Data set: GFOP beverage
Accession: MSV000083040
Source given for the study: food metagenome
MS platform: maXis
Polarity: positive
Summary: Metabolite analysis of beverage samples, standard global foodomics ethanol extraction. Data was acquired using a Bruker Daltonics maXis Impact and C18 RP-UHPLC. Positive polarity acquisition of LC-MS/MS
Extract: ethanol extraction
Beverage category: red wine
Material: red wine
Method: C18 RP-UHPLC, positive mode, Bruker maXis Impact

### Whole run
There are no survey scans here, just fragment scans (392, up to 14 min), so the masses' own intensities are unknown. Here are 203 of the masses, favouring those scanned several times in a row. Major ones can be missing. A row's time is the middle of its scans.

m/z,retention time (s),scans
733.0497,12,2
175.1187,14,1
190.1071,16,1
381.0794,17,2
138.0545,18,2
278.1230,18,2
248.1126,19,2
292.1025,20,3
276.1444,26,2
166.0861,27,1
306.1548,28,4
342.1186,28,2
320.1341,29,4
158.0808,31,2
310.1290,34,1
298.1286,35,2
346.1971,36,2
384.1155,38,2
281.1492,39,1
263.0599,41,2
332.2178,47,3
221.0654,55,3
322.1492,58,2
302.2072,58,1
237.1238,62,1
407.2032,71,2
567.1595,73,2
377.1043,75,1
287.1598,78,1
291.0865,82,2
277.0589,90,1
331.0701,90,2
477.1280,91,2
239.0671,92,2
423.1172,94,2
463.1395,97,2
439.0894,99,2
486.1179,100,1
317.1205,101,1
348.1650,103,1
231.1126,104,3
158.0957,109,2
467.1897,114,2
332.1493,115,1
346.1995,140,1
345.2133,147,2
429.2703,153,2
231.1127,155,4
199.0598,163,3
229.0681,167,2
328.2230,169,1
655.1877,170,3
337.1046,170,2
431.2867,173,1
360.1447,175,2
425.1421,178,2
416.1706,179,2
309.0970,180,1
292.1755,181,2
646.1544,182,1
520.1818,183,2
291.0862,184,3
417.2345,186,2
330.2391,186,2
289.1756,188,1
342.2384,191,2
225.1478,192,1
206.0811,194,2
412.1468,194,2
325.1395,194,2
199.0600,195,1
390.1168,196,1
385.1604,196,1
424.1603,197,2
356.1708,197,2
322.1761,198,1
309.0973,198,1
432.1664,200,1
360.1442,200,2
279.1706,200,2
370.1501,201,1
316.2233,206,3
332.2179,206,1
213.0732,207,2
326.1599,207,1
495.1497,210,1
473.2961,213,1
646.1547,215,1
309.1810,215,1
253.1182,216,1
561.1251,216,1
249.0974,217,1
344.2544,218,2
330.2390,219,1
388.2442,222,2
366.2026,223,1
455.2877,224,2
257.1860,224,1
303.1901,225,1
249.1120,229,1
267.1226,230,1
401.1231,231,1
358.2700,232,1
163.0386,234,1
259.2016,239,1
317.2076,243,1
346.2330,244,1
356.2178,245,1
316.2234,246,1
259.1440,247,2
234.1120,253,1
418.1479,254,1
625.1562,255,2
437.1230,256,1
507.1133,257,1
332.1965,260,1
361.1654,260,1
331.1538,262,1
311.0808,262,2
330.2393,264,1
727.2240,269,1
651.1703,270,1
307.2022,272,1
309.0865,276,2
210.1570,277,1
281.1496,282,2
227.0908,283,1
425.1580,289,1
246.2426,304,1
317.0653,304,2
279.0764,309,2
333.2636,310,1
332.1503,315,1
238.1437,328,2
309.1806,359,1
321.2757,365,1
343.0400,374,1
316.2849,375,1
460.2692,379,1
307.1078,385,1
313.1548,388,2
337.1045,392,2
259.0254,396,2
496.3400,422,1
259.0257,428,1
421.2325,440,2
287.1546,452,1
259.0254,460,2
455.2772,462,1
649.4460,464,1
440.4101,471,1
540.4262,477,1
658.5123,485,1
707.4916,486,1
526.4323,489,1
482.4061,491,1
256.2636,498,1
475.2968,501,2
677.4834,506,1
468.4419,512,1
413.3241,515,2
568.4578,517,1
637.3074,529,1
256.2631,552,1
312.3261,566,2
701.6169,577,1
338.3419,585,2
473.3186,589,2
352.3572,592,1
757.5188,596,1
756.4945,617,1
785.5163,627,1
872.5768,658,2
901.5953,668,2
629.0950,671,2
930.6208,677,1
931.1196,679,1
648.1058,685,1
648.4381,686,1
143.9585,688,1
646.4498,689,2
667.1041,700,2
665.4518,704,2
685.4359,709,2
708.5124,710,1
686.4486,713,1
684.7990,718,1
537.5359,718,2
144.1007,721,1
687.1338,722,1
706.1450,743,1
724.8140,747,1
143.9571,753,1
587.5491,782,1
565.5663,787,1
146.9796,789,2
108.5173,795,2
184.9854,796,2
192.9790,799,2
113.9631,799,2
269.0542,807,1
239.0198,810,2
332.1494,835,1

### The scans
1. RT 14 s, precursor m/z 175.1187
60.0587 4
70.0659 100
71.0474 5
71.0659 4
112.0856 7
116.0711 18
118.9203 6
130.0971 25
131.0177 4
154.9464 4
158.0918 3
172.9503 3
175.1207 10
[M+H]+ of C6H14N4O2, probably Arginine, NC(N)=NCCCC(N)C(=O)O. (p = 0.84). Class: Carboxylic acids and derivatives.
Assigned peaks: 70.0659: C4H8N+; 116.0711: C5H10NO2+ loss of CH5N3; 130.0971: C5H12N3O+ loss of CH3NO
Possible structures for C6H14N4O2 [M+H]+ (probability): Arginine, NC(N)=NCCCC(N)C(=O)O, p=84%; something else, p=16%

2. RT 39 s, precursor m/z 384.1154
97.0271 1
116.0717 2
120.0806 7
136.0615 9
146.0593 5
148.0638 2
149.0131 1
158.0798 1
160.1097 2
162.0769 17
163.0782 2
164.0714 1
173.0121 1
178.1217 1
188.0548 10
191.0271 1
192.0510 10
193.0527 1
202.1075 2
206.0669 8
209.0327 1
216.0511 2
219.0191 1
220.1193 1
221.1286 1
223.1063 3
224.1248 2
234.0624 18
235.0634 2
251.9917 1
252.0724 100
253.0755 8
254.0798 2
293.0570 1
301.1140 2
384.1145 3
Level 2: S-N6-succinyladenosine | C14H17N5O8 | [M+H]+ | O=C(O)CC(Nc1ncnc2c1ncn2C1OC(CO)C(O)C1O)C(=O)O Regioisomers cannot be ruled out by MS2.
Assigned peaks: 136.0615: C5H6N5+ protonated adenine; 162.0769: C7H8N5+; 188.0548: C7H10NO5+; 192.0510: C7H6N5O2+; 206.0669: C8H8N5O2+; 216.0511: C9H6N5O2+; 234.0624: C9H8N5O3+; 252.0724: C9H10N5O4+; 384.1145: C14H18N5O8+ (precursor)

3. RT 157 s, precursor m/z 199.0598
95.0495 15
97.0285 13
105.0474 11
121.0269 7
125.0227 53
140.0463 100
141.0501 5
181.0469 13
Level 3: C9H10O5 | [M+H]+ | Syringic acid or isomer | COc1cc(C(=O)O)cc(OC)c1O.
Assigned peaks: 95.0495: C6H7O+; 97.0285: C5H5O2+; 125.0227: C6H5O3+ loss of C3H6O2; 140.0463: C7H8O3+•

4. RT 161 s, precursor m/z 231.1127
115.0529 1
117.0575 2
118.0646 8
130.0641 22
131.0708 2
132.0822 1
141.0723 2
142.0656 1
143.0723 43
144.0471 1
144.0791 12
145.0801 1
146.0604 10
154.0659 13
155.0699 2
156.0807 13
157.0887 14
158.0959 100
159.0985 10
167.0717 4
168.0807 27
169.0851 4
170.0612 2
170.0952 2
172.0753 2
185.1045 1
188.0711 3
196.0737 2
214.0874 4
Neutral formula C13H14N2O2 ([M+H]+); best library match Tetrahydroharman-3-carboxylic acid, SMILES CC1NC(C(=O)O)Cc2c1[nH]c1ccccc21.
Assigned peaks: 118.0646: C8H8N+; 130.0641: C9H8N+ indolylmethyl (quinolinium); 142.0656: C10H8N+ loss of C3H7NO2; 143.0723: C10H9N+•; 146.0604: C9H8NO+ loss of C4H7NO; 156.0807: C11H10N+ loss of C2H5NO2; 157.0887: C11H11N+•; 158.0959: C11H12N+ loss of C2H3NO2; 168.0807: C12H10N+ loss of CH5NO2; 170.0952: C12H12N+ loss of CH3NO2; 188.0711: C11H10NO2+ loss of C2H5N

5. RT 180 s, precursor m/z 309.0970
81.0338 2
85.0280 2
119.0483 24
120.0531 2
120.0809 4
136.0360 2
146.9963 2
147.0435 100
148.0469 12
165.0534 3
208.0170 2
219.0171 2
[M+H-H2O]+ of C15H18O8; a weak lead is O=C(C=Cc1ccc(O)cc1)OC1C(O)OC(CO)C(O)C1O or something close to it. (p = 0.51).
Assigned peaks: 119.0483: C8H7O+; 147.0435: C9H7O2+

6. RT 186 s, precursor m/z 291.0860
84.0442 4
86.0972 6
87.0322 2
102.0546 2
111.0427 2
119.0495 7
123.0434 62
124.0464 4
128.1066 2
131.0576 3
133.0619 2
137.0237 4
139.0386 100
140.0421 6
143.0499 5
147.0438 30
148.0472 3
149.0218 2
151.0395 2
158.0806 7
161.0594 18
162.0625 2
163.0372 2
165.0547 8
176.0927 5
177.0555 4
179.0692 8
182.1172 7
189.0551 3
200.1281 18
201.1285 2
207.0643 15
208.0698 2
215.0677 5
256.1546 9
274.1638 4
Level 3: C15H14O6 | [M+H]+ | epicatechin or isomer | c1c(O)cc(O)c2c1OC(c1ccc(O)c(O)c1)C(O)C2 Ambiguous: 3`,4,4`,5,7-Pentahydroxyflavan (Oc1cc(O)c2c(c1)OC(c1ccc(O)c(O)c1)CC2O) fits too.
Assigned peaks: 119.0495: C8H7O+; 123.0434: C7H7O2+; 137.0237: C7H5O3+; 139.0386: C7H7O3+; 147.0438: C9H7O2+; 151.0395: C8H7O3+; 161.0594: C10H9O2+; 165.0547: C9H9O3+; 179.0692: C10H11O3+; 189.0551: C11H9O3+; 207.0643: C11H11O4+ loss of C4H4O2

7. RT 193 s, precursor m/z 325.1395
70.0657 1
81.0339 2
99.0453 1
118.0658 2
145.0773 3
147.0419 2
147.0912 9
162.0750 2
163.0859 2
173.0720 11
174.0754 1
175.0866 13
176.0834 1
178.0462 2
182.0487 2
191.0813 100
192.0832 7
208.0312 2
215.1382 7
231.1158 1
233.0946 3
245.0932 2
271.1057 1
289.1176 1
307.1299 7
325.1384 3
[M+H]+ of C15H20N2O6, probably Quinoxalinedione + 2Methyl +, Cc1cc2[nH]c(=O)c(=O)n(CC(O)C(O)C(O)CO)c2cc1C. (p = 0.78).
Assigned peaks: 147.0912: C9H11N2+; 175.0866: C10H11N2O+; 191.0813: C10H11N2O2+; 307.1299: C15H19N2O5+ loss of H2O; 325.1384: C15H21N2O6+ (precursor)
Possible structures for C15H20N2O6 [M+H]+ (probability): Quinoxalinedione + 2Methyl +, Cc1cc2[nH]c(=O)c(=O)n(CC(O)C(O)C(O)CO)c2cc1C, p=78%; Cc1cc2[nH]c(=O)c(=O)[nH]c2c(CC(O)C(O)C(O)CO)c1C, p=5%; something else, p=17%

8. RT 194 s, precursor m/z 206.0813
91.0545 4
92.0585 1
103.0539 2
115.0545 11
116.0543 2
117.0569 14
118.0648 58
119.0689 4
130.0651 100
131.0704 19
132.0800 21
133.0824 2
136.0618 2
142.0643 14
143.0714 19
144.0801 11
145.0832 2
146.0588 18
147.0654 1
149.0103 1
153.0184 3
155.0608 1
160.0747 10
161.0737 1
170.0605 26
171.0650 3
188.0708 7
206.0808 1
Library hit: Indolelactic acid; C11H11NO3; [M+H]+; O=C(O)C(O)Cc1c[nH]c2ccccc12.
Assigned peaks: 91.0545: C7H7+; 103.0539: C8H7+; 115.0545: C9H7+ loss of C2H5NO3; 117.0569: C8H7N+•; 118.0648: C8H8N+ loss of C3H4O3; 130.0651: C9H8N+ indolylmethyl (quinolinium); 132.0800: C9H10N+ loss of C2H2O3; 142.0643: C10H8N+ loss of CH2O2 + H2O; 144.0801: C10H10N+ loss of CH2O3; 146.0588: C9H8NO+ loss of C2H4O2; 160.0747: C10H10NO+ loss of CH2O2; 170.0605: C11H8NO+ loss of 2 H2O; 188.0708: C11H10NO2+ loss of H2O; 206.0808: C11H12NO3+ (precursor)

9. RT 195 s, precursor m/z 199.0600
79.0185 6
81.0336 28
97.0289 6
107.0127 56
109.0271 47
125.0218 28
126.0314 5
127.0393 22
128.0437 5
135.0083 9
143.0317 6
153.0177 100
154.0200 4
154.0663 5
[M+H]+ of C9H10O5, probably Ethyl gallate, CCOC(=O)c1cc(O)c(O)c(O)c1. (p = 0.90).
Assigned peaks: 79.0185: C5H3O+; 81.0336: C5H5O+; 97.0289: C5H5O2+; 127.0393: C6H7O3+ loss of C3H4O2; 153.0177: C7H5O4+ loss of C2H6O
Possible structures for C9H10O5 [M+H]+ (probability): Ethyl gallate, CCOC(=O)c1cc(O)c(O)c(O)c1, p=90%; something else, p=10%

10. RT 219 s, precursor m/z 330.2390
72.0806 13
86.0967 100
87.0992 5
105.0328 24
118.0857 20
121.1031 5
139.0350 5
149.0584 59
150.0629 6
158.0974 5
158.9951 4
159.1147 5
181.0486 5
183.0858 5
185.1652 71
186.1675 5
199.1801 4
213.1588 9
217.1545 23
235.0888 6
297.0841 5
[M+H]+ of C16H31N3O4; a weak lead is Ile-Val-Val, CCC(C)C(N)C(=O)NC(C(=O)NC(C(=O)O)C(C)C)C(C)C or something close to it. (p = 0.51).
Assigned peaks: 72.0806: C4H10N+; 86.0967: C5H12N+; 105.0328: C7H5O+; 118.0857: C5H12NO2+; 181.0486: C9H9O4+; 185.1652: C10H21N2O+; 199.1801: C11H23N2O+; 213.1588: C11H21N2O2+; 217.1545: C10H21N2O3+
Possible structures for C16H31N3O4 [M+H]+ (probability): Ile-Val-Val, CCC(C)C(N)C(=O)NC(C(=O)NC(C(=O)O)C(C)C)C(C)C, p=24%; Leu-Val-Val, CC(C)CC(N)C(=O)NC(C(=O)NC(C(=O)O)C(C)C)C(C)C, p=12%; something else, p=64%

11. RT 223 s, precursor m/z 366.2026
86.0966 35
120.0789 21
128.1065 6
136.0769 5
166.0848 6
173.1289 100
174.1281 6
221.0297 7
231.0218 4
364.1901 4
[M+H]+ of C18H27N3O5; a weak lead is Ser-Leu-Phe, CC(C)CC(NC(=O)C(N)CO)C(=O)NC(Cc1ccccc1)C(=O)O or something close to it. (p = 0.53).
Assigned peaks: 86.0966: C5H12N+; 128.1065: C7H14NO+; 173.1289: C8H17N2O2+; 174.1281: C12H16N+
Possible structures for C18H27N3O5 [M+H]+ (probability): Ser-Leu-Phe, CC(C)CC(NC(=O)C(N)CO)C(=O)NC(Cc1ccccc1)C(=O)O, p=26%; Ser-Ile-Phe, CCC(C)C(NC(=O)C(N)CO)C(=O)NC(Cc1ccccc1)C(=O)O, p=7%; something else, p=67%

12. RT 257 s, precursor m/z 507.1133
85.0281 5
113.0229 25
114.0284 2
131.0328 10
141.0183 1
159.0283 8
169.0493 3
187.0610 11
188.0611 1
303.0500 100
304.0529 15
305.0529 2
[M+H]+ of C23H22O13; a weak lead is CCOC(=O)C1OC(Oc2c(-c3ccc(O)c(O)c3)oc3cc(O)cc(O)c3c2=O)C(O)C(O)C1O or something close to it. (p = 0.51).
Assigned peaks: 85.0281: C4H5O2+; 113.0229: C5H5O3+; 131.0328: C5H7O4+; 159.0283: C6H7O5+; 303.0500: C15H11O7+
Possible structures for C23H22O13 [M+H]+ (probability): CCOC(=O)C1OC(Oc2c(-c3ccc(O)c(O)c3)oc3cc(O)cc(O)c3c2=O)C(O)C(O)C1O, p=25%; something else, p=75%

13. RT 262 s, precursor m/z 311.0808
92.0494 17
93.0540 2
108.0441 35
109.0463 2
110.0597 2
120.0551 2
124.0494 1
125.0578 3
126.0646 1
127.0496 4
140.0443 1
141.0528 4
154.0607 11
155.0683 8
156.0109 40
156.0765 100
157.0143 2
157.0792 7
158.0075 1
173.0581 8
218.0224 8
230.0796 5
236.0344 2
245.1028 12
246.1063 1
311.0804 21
[M+H]+ of C12H14N4O4S, probably Sulfadimethoxine, COc1cc(NS(=O)(=O)c2ccc(N)cc2)nc(OC)n1. (p = 0.79). Class: Benzene and substituted derivatives.
Assigned peaks: 92.0494: C6H6N+; 108.0441: C6H6NO+; 154.0607: C6H8N3O2+; 156.0109: C6H6NO2S+; 156.0765: C6H10N3O2+; 218.0224: C6H8N3O4S+ loss of C6H7N; 245.1028: C12H13N4O2+ loss of H2O2S; 311.0804: C12H15N4O4S+ (precursor)
Possible structures for C12H14N4O4S [M+H]+ (probability): Sulfadimethoxine, COc1cc(NS(=O)(=O)c2ccc(N)cc2)nc(OC)n1, p=79%; sulphamoprine, COc1cc(OC)nc(NS(=O)(=O)c2ccc(N)cc2)n1, p=9%; Sulfadoxine, COc1ncnc(NS(=O)(=O)c2ccc(N)cc2)c1OC, p=5%; something else, p=7%

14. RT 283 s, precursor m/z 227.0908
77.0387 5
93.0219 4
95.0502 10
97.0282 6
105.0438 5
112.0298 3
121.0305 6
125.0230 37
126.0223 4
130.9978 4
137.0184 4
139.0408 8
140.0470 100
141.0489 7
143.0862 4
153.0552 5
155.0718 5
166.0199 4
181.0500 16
Tentatively ethyl 4-hydroxy-3,5-dimethoxybenzoate, CCOC(=O)c1cc(OC)c(O)c(OC)c1 (C11H14O5, [M+H]+). (p = 0.66).
Assigned peaks: 77.0387: C6H5+; 97.0282: C5H5O2+; 125.0230: C6H5O3+; 140.0470: C7H8O3+•; 153.0552: C8H9O3+ loss of C3H6O2; 181.0500: C9H9O4+ loss of C2H6O
Possible structures for C11H14O5 [M+H]+ (probability): ethyl 4-hydroxy-3,5-dimethoxybenzoate, CCOC(=O)c1cc(OC)c(O)c(OC)c1, p=66%; COc1cc(C(=O)CCO)cc(OC)c1O, p=8%; something else, p=26%

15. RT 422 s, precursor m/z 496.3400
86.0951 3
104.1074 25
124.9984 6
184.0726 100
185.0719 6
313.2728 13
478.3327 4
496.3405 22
lysophosphatidylcholine; LPC 16:0; C24H50NO7P; [M+H]+. The spectrum gives chain length, not branching or attachment site.
Assigned peaks: 104.1074: C5H14NO+; 184.0726: C5H15NO4P+; 313.2728: C19H37O3+; 496.3405: C24H51NO7P+ (precursor)

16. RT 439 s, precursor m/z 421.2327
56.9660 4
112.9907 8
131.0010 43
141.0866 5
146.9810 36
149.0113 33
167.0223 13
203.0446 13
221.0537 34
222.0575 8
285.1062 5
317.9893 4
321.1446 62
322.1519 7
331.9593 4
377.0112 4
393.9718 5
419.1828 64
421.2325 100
[M+Na]+ of C18H39O7P: Tri(butoxyethyl)phosphate, CCCCOCCOP(=O)(OCCOCCCC)OCCOCCCC. (p = 0.90).
Assigned peaks: 146.9810: C2H5NaO4P+; 203.0446: C6H13NaO4P+; 221.0537: C6H15NaO5P+; 321.1446: C12H27NaO6P+; 421.2325: C18H39NaO7P+ (precursor)
Possible structures for C18H39O7P [M+Na]+ (probability): Tri(butoxyethyl)phosphate, CCCCOCCOP(=O)(OCCOCCCC)OCCOCCCC, p=90%; something else, p=10%

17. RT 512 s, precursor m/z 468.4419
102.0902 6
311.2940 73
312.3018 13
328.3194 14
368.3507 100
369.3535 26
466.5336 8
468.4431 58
[M+H]+ of C29H57NO3; a weak lead is CCCCCCCCCCCCCCCCCC(=O)OCCN1C(C)(C)CC(O)CC1(C)C or something close to it. (p = 0.63).
Assigned peaks: 102.0902: C5H12NO+; 311.2940: C20H39O2+; 328.3194: C20H42NO2+; 368.3507: C23H46NO2+; 468.4431: C29H58NO3+ (precursor)

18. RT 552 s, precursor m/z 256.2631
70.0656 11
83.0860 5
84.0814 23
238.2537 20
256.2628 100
Tentatively the lipid SPB 16:1;O (C16H33NO, [M+H]+). (p = 0.51).
Assigned peaks: 70.0656: C4H8N+; 83.0860: C6H11+; 84.0814: C5H10N+; 238.2537: C16H32N+ loss of H2O; 256.2628: C16H34NO+ (precursor)

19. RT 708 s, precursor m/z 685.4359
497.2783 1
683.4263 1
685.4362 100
[M+Na]+ of C42H63O4P, probably Tris(2,4-di-tert-butylphenyl)phosphate, CC(C)(C)c1ccc(OP(=O)(Oc2ccc(C(C)(C)C)cc2C(C)(C)C)Oc2ccc(C(C)(C)C)cc2C(C)(C)C)c(C(C)(C)C)c1. (p = 0.78) Class: Organic phosphoric acids and derivatives. Another ion of the same compound would help confirm this.

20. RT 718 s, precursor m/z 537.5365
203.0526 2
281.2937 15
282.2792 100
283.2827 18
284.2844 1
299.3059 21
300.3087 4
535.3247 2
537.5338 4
[M+H]+ of C34H68N2O2; a weak lead is N-[2-(hexadecanoylamino)ethyl]hexadecanamide, CCCCCCCCCCCCCCCC(=O)NCCNC(=O)CCCCCCCCCCCCCCC or something close to it. (p = 0.68).
Assigned peaks: 281.2937: C18H37N2+; 282.2792: C18H36NO+; 299.3059: C18H39N2O+; 537.5338: C34H69N2O2+ (precursor)

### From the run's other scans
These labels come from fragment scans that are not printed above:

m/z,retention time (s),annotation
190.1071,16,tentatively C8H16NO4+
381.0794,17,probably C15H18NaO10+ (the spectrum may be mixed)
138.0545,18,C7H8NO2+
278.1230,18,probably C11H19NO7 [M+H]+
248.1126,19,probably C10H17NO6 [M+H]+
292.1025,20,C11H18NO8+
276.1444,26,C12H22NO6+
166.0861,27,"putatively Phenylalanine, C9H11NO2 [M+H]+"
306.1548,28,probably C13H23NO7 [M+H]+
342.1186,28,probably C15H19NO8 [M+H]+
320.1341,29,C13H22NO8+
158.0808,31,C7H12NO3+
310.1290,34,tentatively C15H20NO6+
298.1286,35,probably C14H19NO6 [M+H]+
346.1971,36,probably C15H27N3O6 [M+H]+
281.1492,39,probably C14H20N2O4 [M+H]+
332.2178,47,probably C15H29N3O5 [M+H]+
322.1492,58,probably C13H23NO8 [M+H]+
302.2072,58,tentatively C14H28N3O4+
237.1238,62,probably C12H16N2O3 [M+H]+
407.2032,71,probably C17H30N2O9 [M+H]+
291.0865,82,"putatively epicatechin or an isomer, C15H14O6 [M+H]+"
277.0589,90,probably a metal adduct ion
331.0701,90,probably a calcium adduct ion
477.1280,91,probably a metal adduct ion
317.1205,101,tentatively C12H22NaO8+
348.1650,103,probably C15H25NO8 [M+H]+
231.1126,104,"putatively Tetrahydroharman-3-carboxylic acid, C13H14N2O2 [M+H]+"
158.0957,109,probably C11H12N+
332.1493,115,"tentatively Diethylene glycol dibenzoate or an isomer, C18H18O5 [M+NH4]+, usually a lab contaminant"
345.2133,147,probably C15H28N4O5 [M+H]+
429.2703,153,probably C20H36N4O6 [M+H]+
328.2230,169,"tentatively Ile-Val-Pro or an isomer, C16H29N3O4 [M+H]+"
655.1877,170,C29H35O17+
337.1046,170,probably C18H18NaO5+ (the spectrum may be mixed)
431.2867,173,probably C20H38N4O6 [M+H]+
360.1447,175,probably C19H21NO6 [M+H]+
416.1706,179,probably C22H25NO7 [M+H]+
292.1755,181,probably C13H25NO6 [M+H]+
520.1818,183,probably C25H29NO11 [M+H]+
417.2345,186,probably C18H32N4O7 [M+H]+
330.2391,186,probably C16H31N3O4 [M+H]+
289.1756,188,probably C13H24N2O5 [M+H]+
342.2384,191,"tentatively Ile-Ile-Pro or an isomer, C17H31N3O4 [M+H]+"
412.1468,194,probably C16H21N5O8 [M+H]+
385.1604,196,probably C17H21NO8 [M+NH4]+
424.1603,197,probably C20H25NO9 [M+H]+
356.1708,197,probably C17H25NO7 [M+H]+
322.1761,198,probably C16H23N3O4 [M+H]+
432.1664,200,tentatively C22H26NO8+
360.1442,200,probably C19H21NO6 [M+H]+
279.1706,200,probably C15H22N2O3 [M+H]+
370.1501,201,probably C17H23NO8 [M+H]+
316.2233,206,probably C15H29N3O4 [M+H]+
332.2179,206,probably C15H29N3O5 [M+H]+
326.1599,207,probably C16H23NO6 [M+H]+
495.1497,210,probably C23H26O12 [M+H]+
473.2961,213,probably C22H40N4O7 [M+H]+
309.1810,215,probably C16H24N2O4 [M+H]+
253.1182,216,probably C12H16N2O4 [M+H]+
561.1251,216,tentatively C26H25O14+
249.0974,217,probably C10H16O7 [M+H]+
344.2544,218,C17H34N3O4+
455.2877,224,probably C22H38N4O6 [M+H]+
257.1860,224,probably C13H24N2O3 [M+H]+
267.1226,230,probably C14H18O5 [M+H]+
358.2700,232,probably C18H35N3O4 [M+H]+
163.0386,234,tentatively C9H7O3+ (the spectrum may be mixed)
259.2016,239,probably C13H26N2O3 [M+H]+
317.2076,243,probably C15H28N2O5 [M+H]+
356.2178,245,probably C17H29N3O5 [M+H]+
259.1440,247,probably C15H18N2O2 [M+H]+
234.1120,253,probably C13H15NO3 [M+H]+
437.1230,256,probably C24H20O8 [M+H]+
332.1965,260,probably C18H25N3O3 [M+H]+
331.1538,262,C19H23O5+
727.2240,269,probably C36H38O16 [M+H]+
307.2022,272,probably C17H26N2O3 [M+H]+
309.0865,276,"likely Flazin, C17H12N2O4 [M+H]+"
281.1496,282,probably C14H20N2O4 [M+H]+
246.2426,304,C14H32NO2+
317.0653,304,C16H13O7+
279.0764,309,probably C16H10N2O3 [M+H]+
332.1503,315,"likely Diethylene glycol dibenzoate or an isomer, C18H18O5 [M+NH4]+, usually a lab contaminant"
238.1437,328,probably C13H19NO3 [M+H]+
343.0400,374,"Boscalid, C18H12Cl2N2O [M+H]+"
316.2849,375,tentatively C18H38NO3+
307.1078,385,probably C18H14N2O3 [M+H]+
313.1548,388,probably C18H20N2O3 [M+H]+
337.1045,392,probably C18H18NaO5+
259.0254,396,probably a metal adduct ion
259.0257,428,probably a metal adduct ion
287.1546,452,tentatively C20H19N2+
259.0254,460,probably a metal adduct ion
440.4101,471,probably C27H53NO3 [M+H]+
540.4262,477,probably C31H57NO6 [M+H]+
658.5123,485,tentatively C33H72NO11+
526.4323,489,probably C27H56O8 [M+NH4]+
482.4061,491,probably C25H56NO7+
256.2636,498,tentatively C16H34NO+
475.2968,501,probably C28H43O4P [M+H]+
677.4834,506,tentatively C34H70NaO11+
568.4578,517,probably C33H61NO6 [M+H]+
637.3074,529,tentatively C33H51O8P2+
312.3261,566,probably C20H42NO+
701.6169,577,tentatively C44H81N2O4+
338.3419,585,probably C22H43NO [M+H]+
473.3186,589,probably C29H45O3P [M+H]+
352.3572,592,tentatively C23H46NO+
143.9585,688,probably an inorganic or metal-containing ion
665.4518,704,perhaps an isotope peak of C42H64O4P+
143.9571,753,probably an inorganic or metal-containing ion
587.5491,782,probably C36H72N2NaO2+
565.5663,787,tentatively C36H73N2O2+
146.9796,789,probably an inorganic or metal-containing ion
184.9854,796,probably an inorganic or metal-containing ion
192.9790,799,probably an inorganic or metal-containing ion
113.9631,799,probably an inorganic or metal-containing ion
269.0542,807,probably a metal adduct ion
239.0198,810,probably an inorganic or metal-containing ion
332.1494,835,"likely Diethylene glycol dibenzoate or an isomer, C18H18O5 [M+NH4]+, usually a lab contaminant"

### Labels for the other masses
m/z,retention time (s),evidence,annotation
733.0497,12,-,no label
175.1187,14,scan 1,"likely Arginine, C6H14N4O2 [M+H]+"
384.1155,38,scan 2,"putatively S-N6-succinyladenosine, C14H17N5O8 [M+H]+"
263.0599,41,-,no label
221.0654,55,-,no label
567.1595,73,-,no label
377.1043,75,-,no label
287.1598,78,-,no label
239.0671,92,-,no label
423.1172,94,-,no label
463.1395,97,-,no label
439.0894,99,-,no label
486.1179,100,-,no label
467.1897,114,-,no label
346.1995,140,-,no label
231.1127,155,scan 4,"putatively Tetrahydroharman-3-carboxylic acid, C13H14N2O2 [M+H]+"
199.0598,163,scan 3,"tentatively Syringic acid or an isomer, C9H10O5 [M+H]+"
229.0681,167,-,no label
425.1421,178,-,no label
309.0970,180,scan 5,"tentatively O=C(C=Cc1ccc(O)cc1)OC1C(O)OC(CO)C(O)C1O or an isomer, C15H18O8 [M+H-H2O]+"
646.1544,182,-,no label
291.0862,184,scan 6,"tentatively epicatechin or an isomer, C15H14O6 [M+H]+"
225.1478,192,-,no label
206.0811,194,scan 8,"putatively Indolelactic acid, C11H11NO3 [M+H]+"
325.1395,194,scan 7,"likely Quinoxalinedione + 2Methyl +, C15H20N2O6 [M+H]+"
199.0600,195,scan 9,"likely Ethyl gallate, C9H10O5 [M+H]+"
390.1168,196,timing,probably [M+Na]+ of the molecule that gives 385.1604 (C17H21NO8)
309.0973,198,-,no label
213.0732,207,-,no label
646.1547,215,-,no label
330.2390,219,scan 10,"tentatively Ile-Val-Val or an isomer, C16H31N3O4 [M+H]+"
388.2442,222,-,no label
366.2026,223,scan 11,"tentatively Ser-Leu-Phe or an isomer, C18H27N3O5 [M+H]+"
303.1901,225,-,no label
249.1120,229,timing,probably [M+H-H2O]+ of the molecule that gives 267.1226 (C14H18O5)
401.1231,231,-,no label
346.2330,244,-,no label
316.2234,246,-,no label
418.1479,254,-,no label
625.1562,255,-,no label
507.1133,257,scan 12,"tentatively CCOC(=O)C1OC(Oc2c(-c3ccc(O)c(O)c3)oc3cc(O)cc(O)c3c2=O)C(O)C(O)C1O or an isomer, C23H22O13 [M+H]+"
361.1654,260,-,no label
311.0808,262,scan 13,"likely Sulfadimethoxine, C12H14N4O4S [M+H]+, often an added standard"
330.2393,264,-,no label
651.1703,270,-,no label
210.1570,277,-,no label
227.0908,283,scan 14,"tentatively ethyl 4-hydroxy-3,5-dimethoxybenzoate, C11H14O5 [M+H]+"
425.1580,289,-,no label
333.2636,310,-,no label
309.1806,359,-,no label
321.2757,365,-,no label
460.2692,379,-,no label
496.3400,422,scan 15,"LPC 16:0, C24H50NO7P [M+H]+"
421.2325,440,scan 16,"Tri(butoxyethyl)phosphate, C18H39O7P [M+Na]+, usually a lab contaminant"
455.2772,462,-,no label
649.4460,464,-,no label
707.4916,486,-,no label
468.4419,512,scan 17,"tentatively CCCCCCCCCCCCCCCCCC(=O)OCCN1C(C)(C)CC(O)CC1(C)C or an isomer, C29H57NO3 [M+H]+, usually a lab contaminant"
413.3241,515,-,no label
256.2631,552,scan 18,"tentatively SPB 16:1;O, C16H33NO [M+H]+"
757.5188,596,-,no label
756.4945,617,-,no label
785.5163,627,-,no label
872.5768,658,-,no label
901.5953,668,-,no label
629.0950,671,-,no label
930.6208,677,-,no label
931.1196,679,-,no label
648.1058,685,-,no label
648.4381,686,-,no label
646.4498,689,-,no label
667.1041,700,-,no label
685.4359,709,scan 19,"likely Tris(2,4-di-tert-butylphenyl)phosphate, C42H63O4P [M+Na]+, usually a lab contaminant"
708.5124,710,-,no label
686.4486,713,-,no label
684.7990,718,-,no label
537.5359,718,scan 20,"tentatively N-[2-(hexadecanoylamino)ethyl]hexadecanamide or an isomer, C34H68N2O2 [M+H]+, usually a lab contaminant"
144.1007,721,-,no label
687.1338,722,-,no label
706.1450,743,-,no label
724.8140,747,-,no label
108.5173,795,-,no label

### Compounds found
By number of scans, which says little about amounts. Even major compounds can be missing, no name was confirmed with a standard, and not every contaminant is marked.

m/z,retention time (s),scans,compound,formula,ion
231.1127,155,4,putatively Tetrahydroharman-3-carboxylic acid,C13H14N2O2,[M+H]+
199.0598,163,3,tentatively Syringic acid or an isomer,C9H10O5,[M+H]+
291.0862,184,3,tentatively epicatechin or an isomer,C15H14O6,[M+H]+
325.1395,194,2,likely Quinoxalinedione + 2Methyl +,C15H20N2O6,[M+H]+
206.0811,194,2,putatively Indolelactic acid,C11H11NO3,[M+H]+
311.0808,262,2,"likely Sulfadimethoxine, often an added standard",C12H14N4O4S,[M+H]+
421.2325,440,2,"Tri(butoxyethyl)phosphate, usually a lab contaminant",C18H39O7P,[M+Na]+
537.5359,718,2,"tentatively N-[2-(hexadecanoylamino)ethyl]hexadecanamide or an isomer, usually a lab contaminant",C34H68N2O2,[M+H]+
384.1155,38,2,putatively S-N6-succinyladenosine,C14H17N5O8,[M+H]+
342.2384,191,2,tentatively Ile-Ile-Pro or an isomer,C17H31N3O4,[M+H]+
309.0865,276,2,likely Flazin,C17H12N2O4,[M+H]+
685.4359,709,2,"likely Tris(2,4-di-tert-butylphenyl)phosphate, usually a lab contaminant",C42H63O4P,[M+Na]+
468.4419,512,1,"tentatively CCCCCCCCCCCCCCCCCC(=O)OCCN1C(C)(C)CC(O)CC1(C)C or an isomer, usually a lab contaminant",C29H57NO3,[M+H]+
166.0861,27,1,putatively Phenylalanine,C9H11NO2,[M+H]+
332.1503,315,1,"likely Diethylene glycol dibenzoate or an isomer, usually a lab contaminant",C18H18O5,[M+NH4]+
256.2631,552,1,tentatively SPB 16:1;O,C16H33NO,[M+H]+
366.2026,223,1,tentatively Ser-Leu-Phe or an isomer,C18H27N3O5,[M+H]+
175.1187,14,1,likely Arginine,C6H14N4O2,[M+H]+
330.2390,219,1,tentatively Ile-Val-Val or an isomer,C16H31N3O4,[M+H]+
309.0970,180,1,tentatively O=C(C=Cc1ccc(O)cc1)OC1C(O)OC(CO)C(O)C1O or an isomer,C15H18O8,[M+H-H2O]+
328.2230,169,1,tentatively Ile-Val-Pro or an isomer,C16H29N3O4,[M+H]+
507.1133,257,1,tentatively CCOC(=O)C1OC(Oc2c(-c3ccc(O)c(O)c3)oc3cc(O)cc(O)c3c2=O)C(O)C(O)C1O or an isomer,C23H22O13,[M+H]+
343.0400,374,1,Boscalid,C18H12Cl2N2O,[M+H]+
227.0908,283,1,"tentatively ethyl 4-hydroxy-3,5-dimethoxybenzoate",C11H14O5,[M+H]+
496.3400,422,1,LPC 16:0,C24H50NO7P,[M+H]+
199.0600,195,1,likely Ethyl gallate,C9H10O5,[M+H]+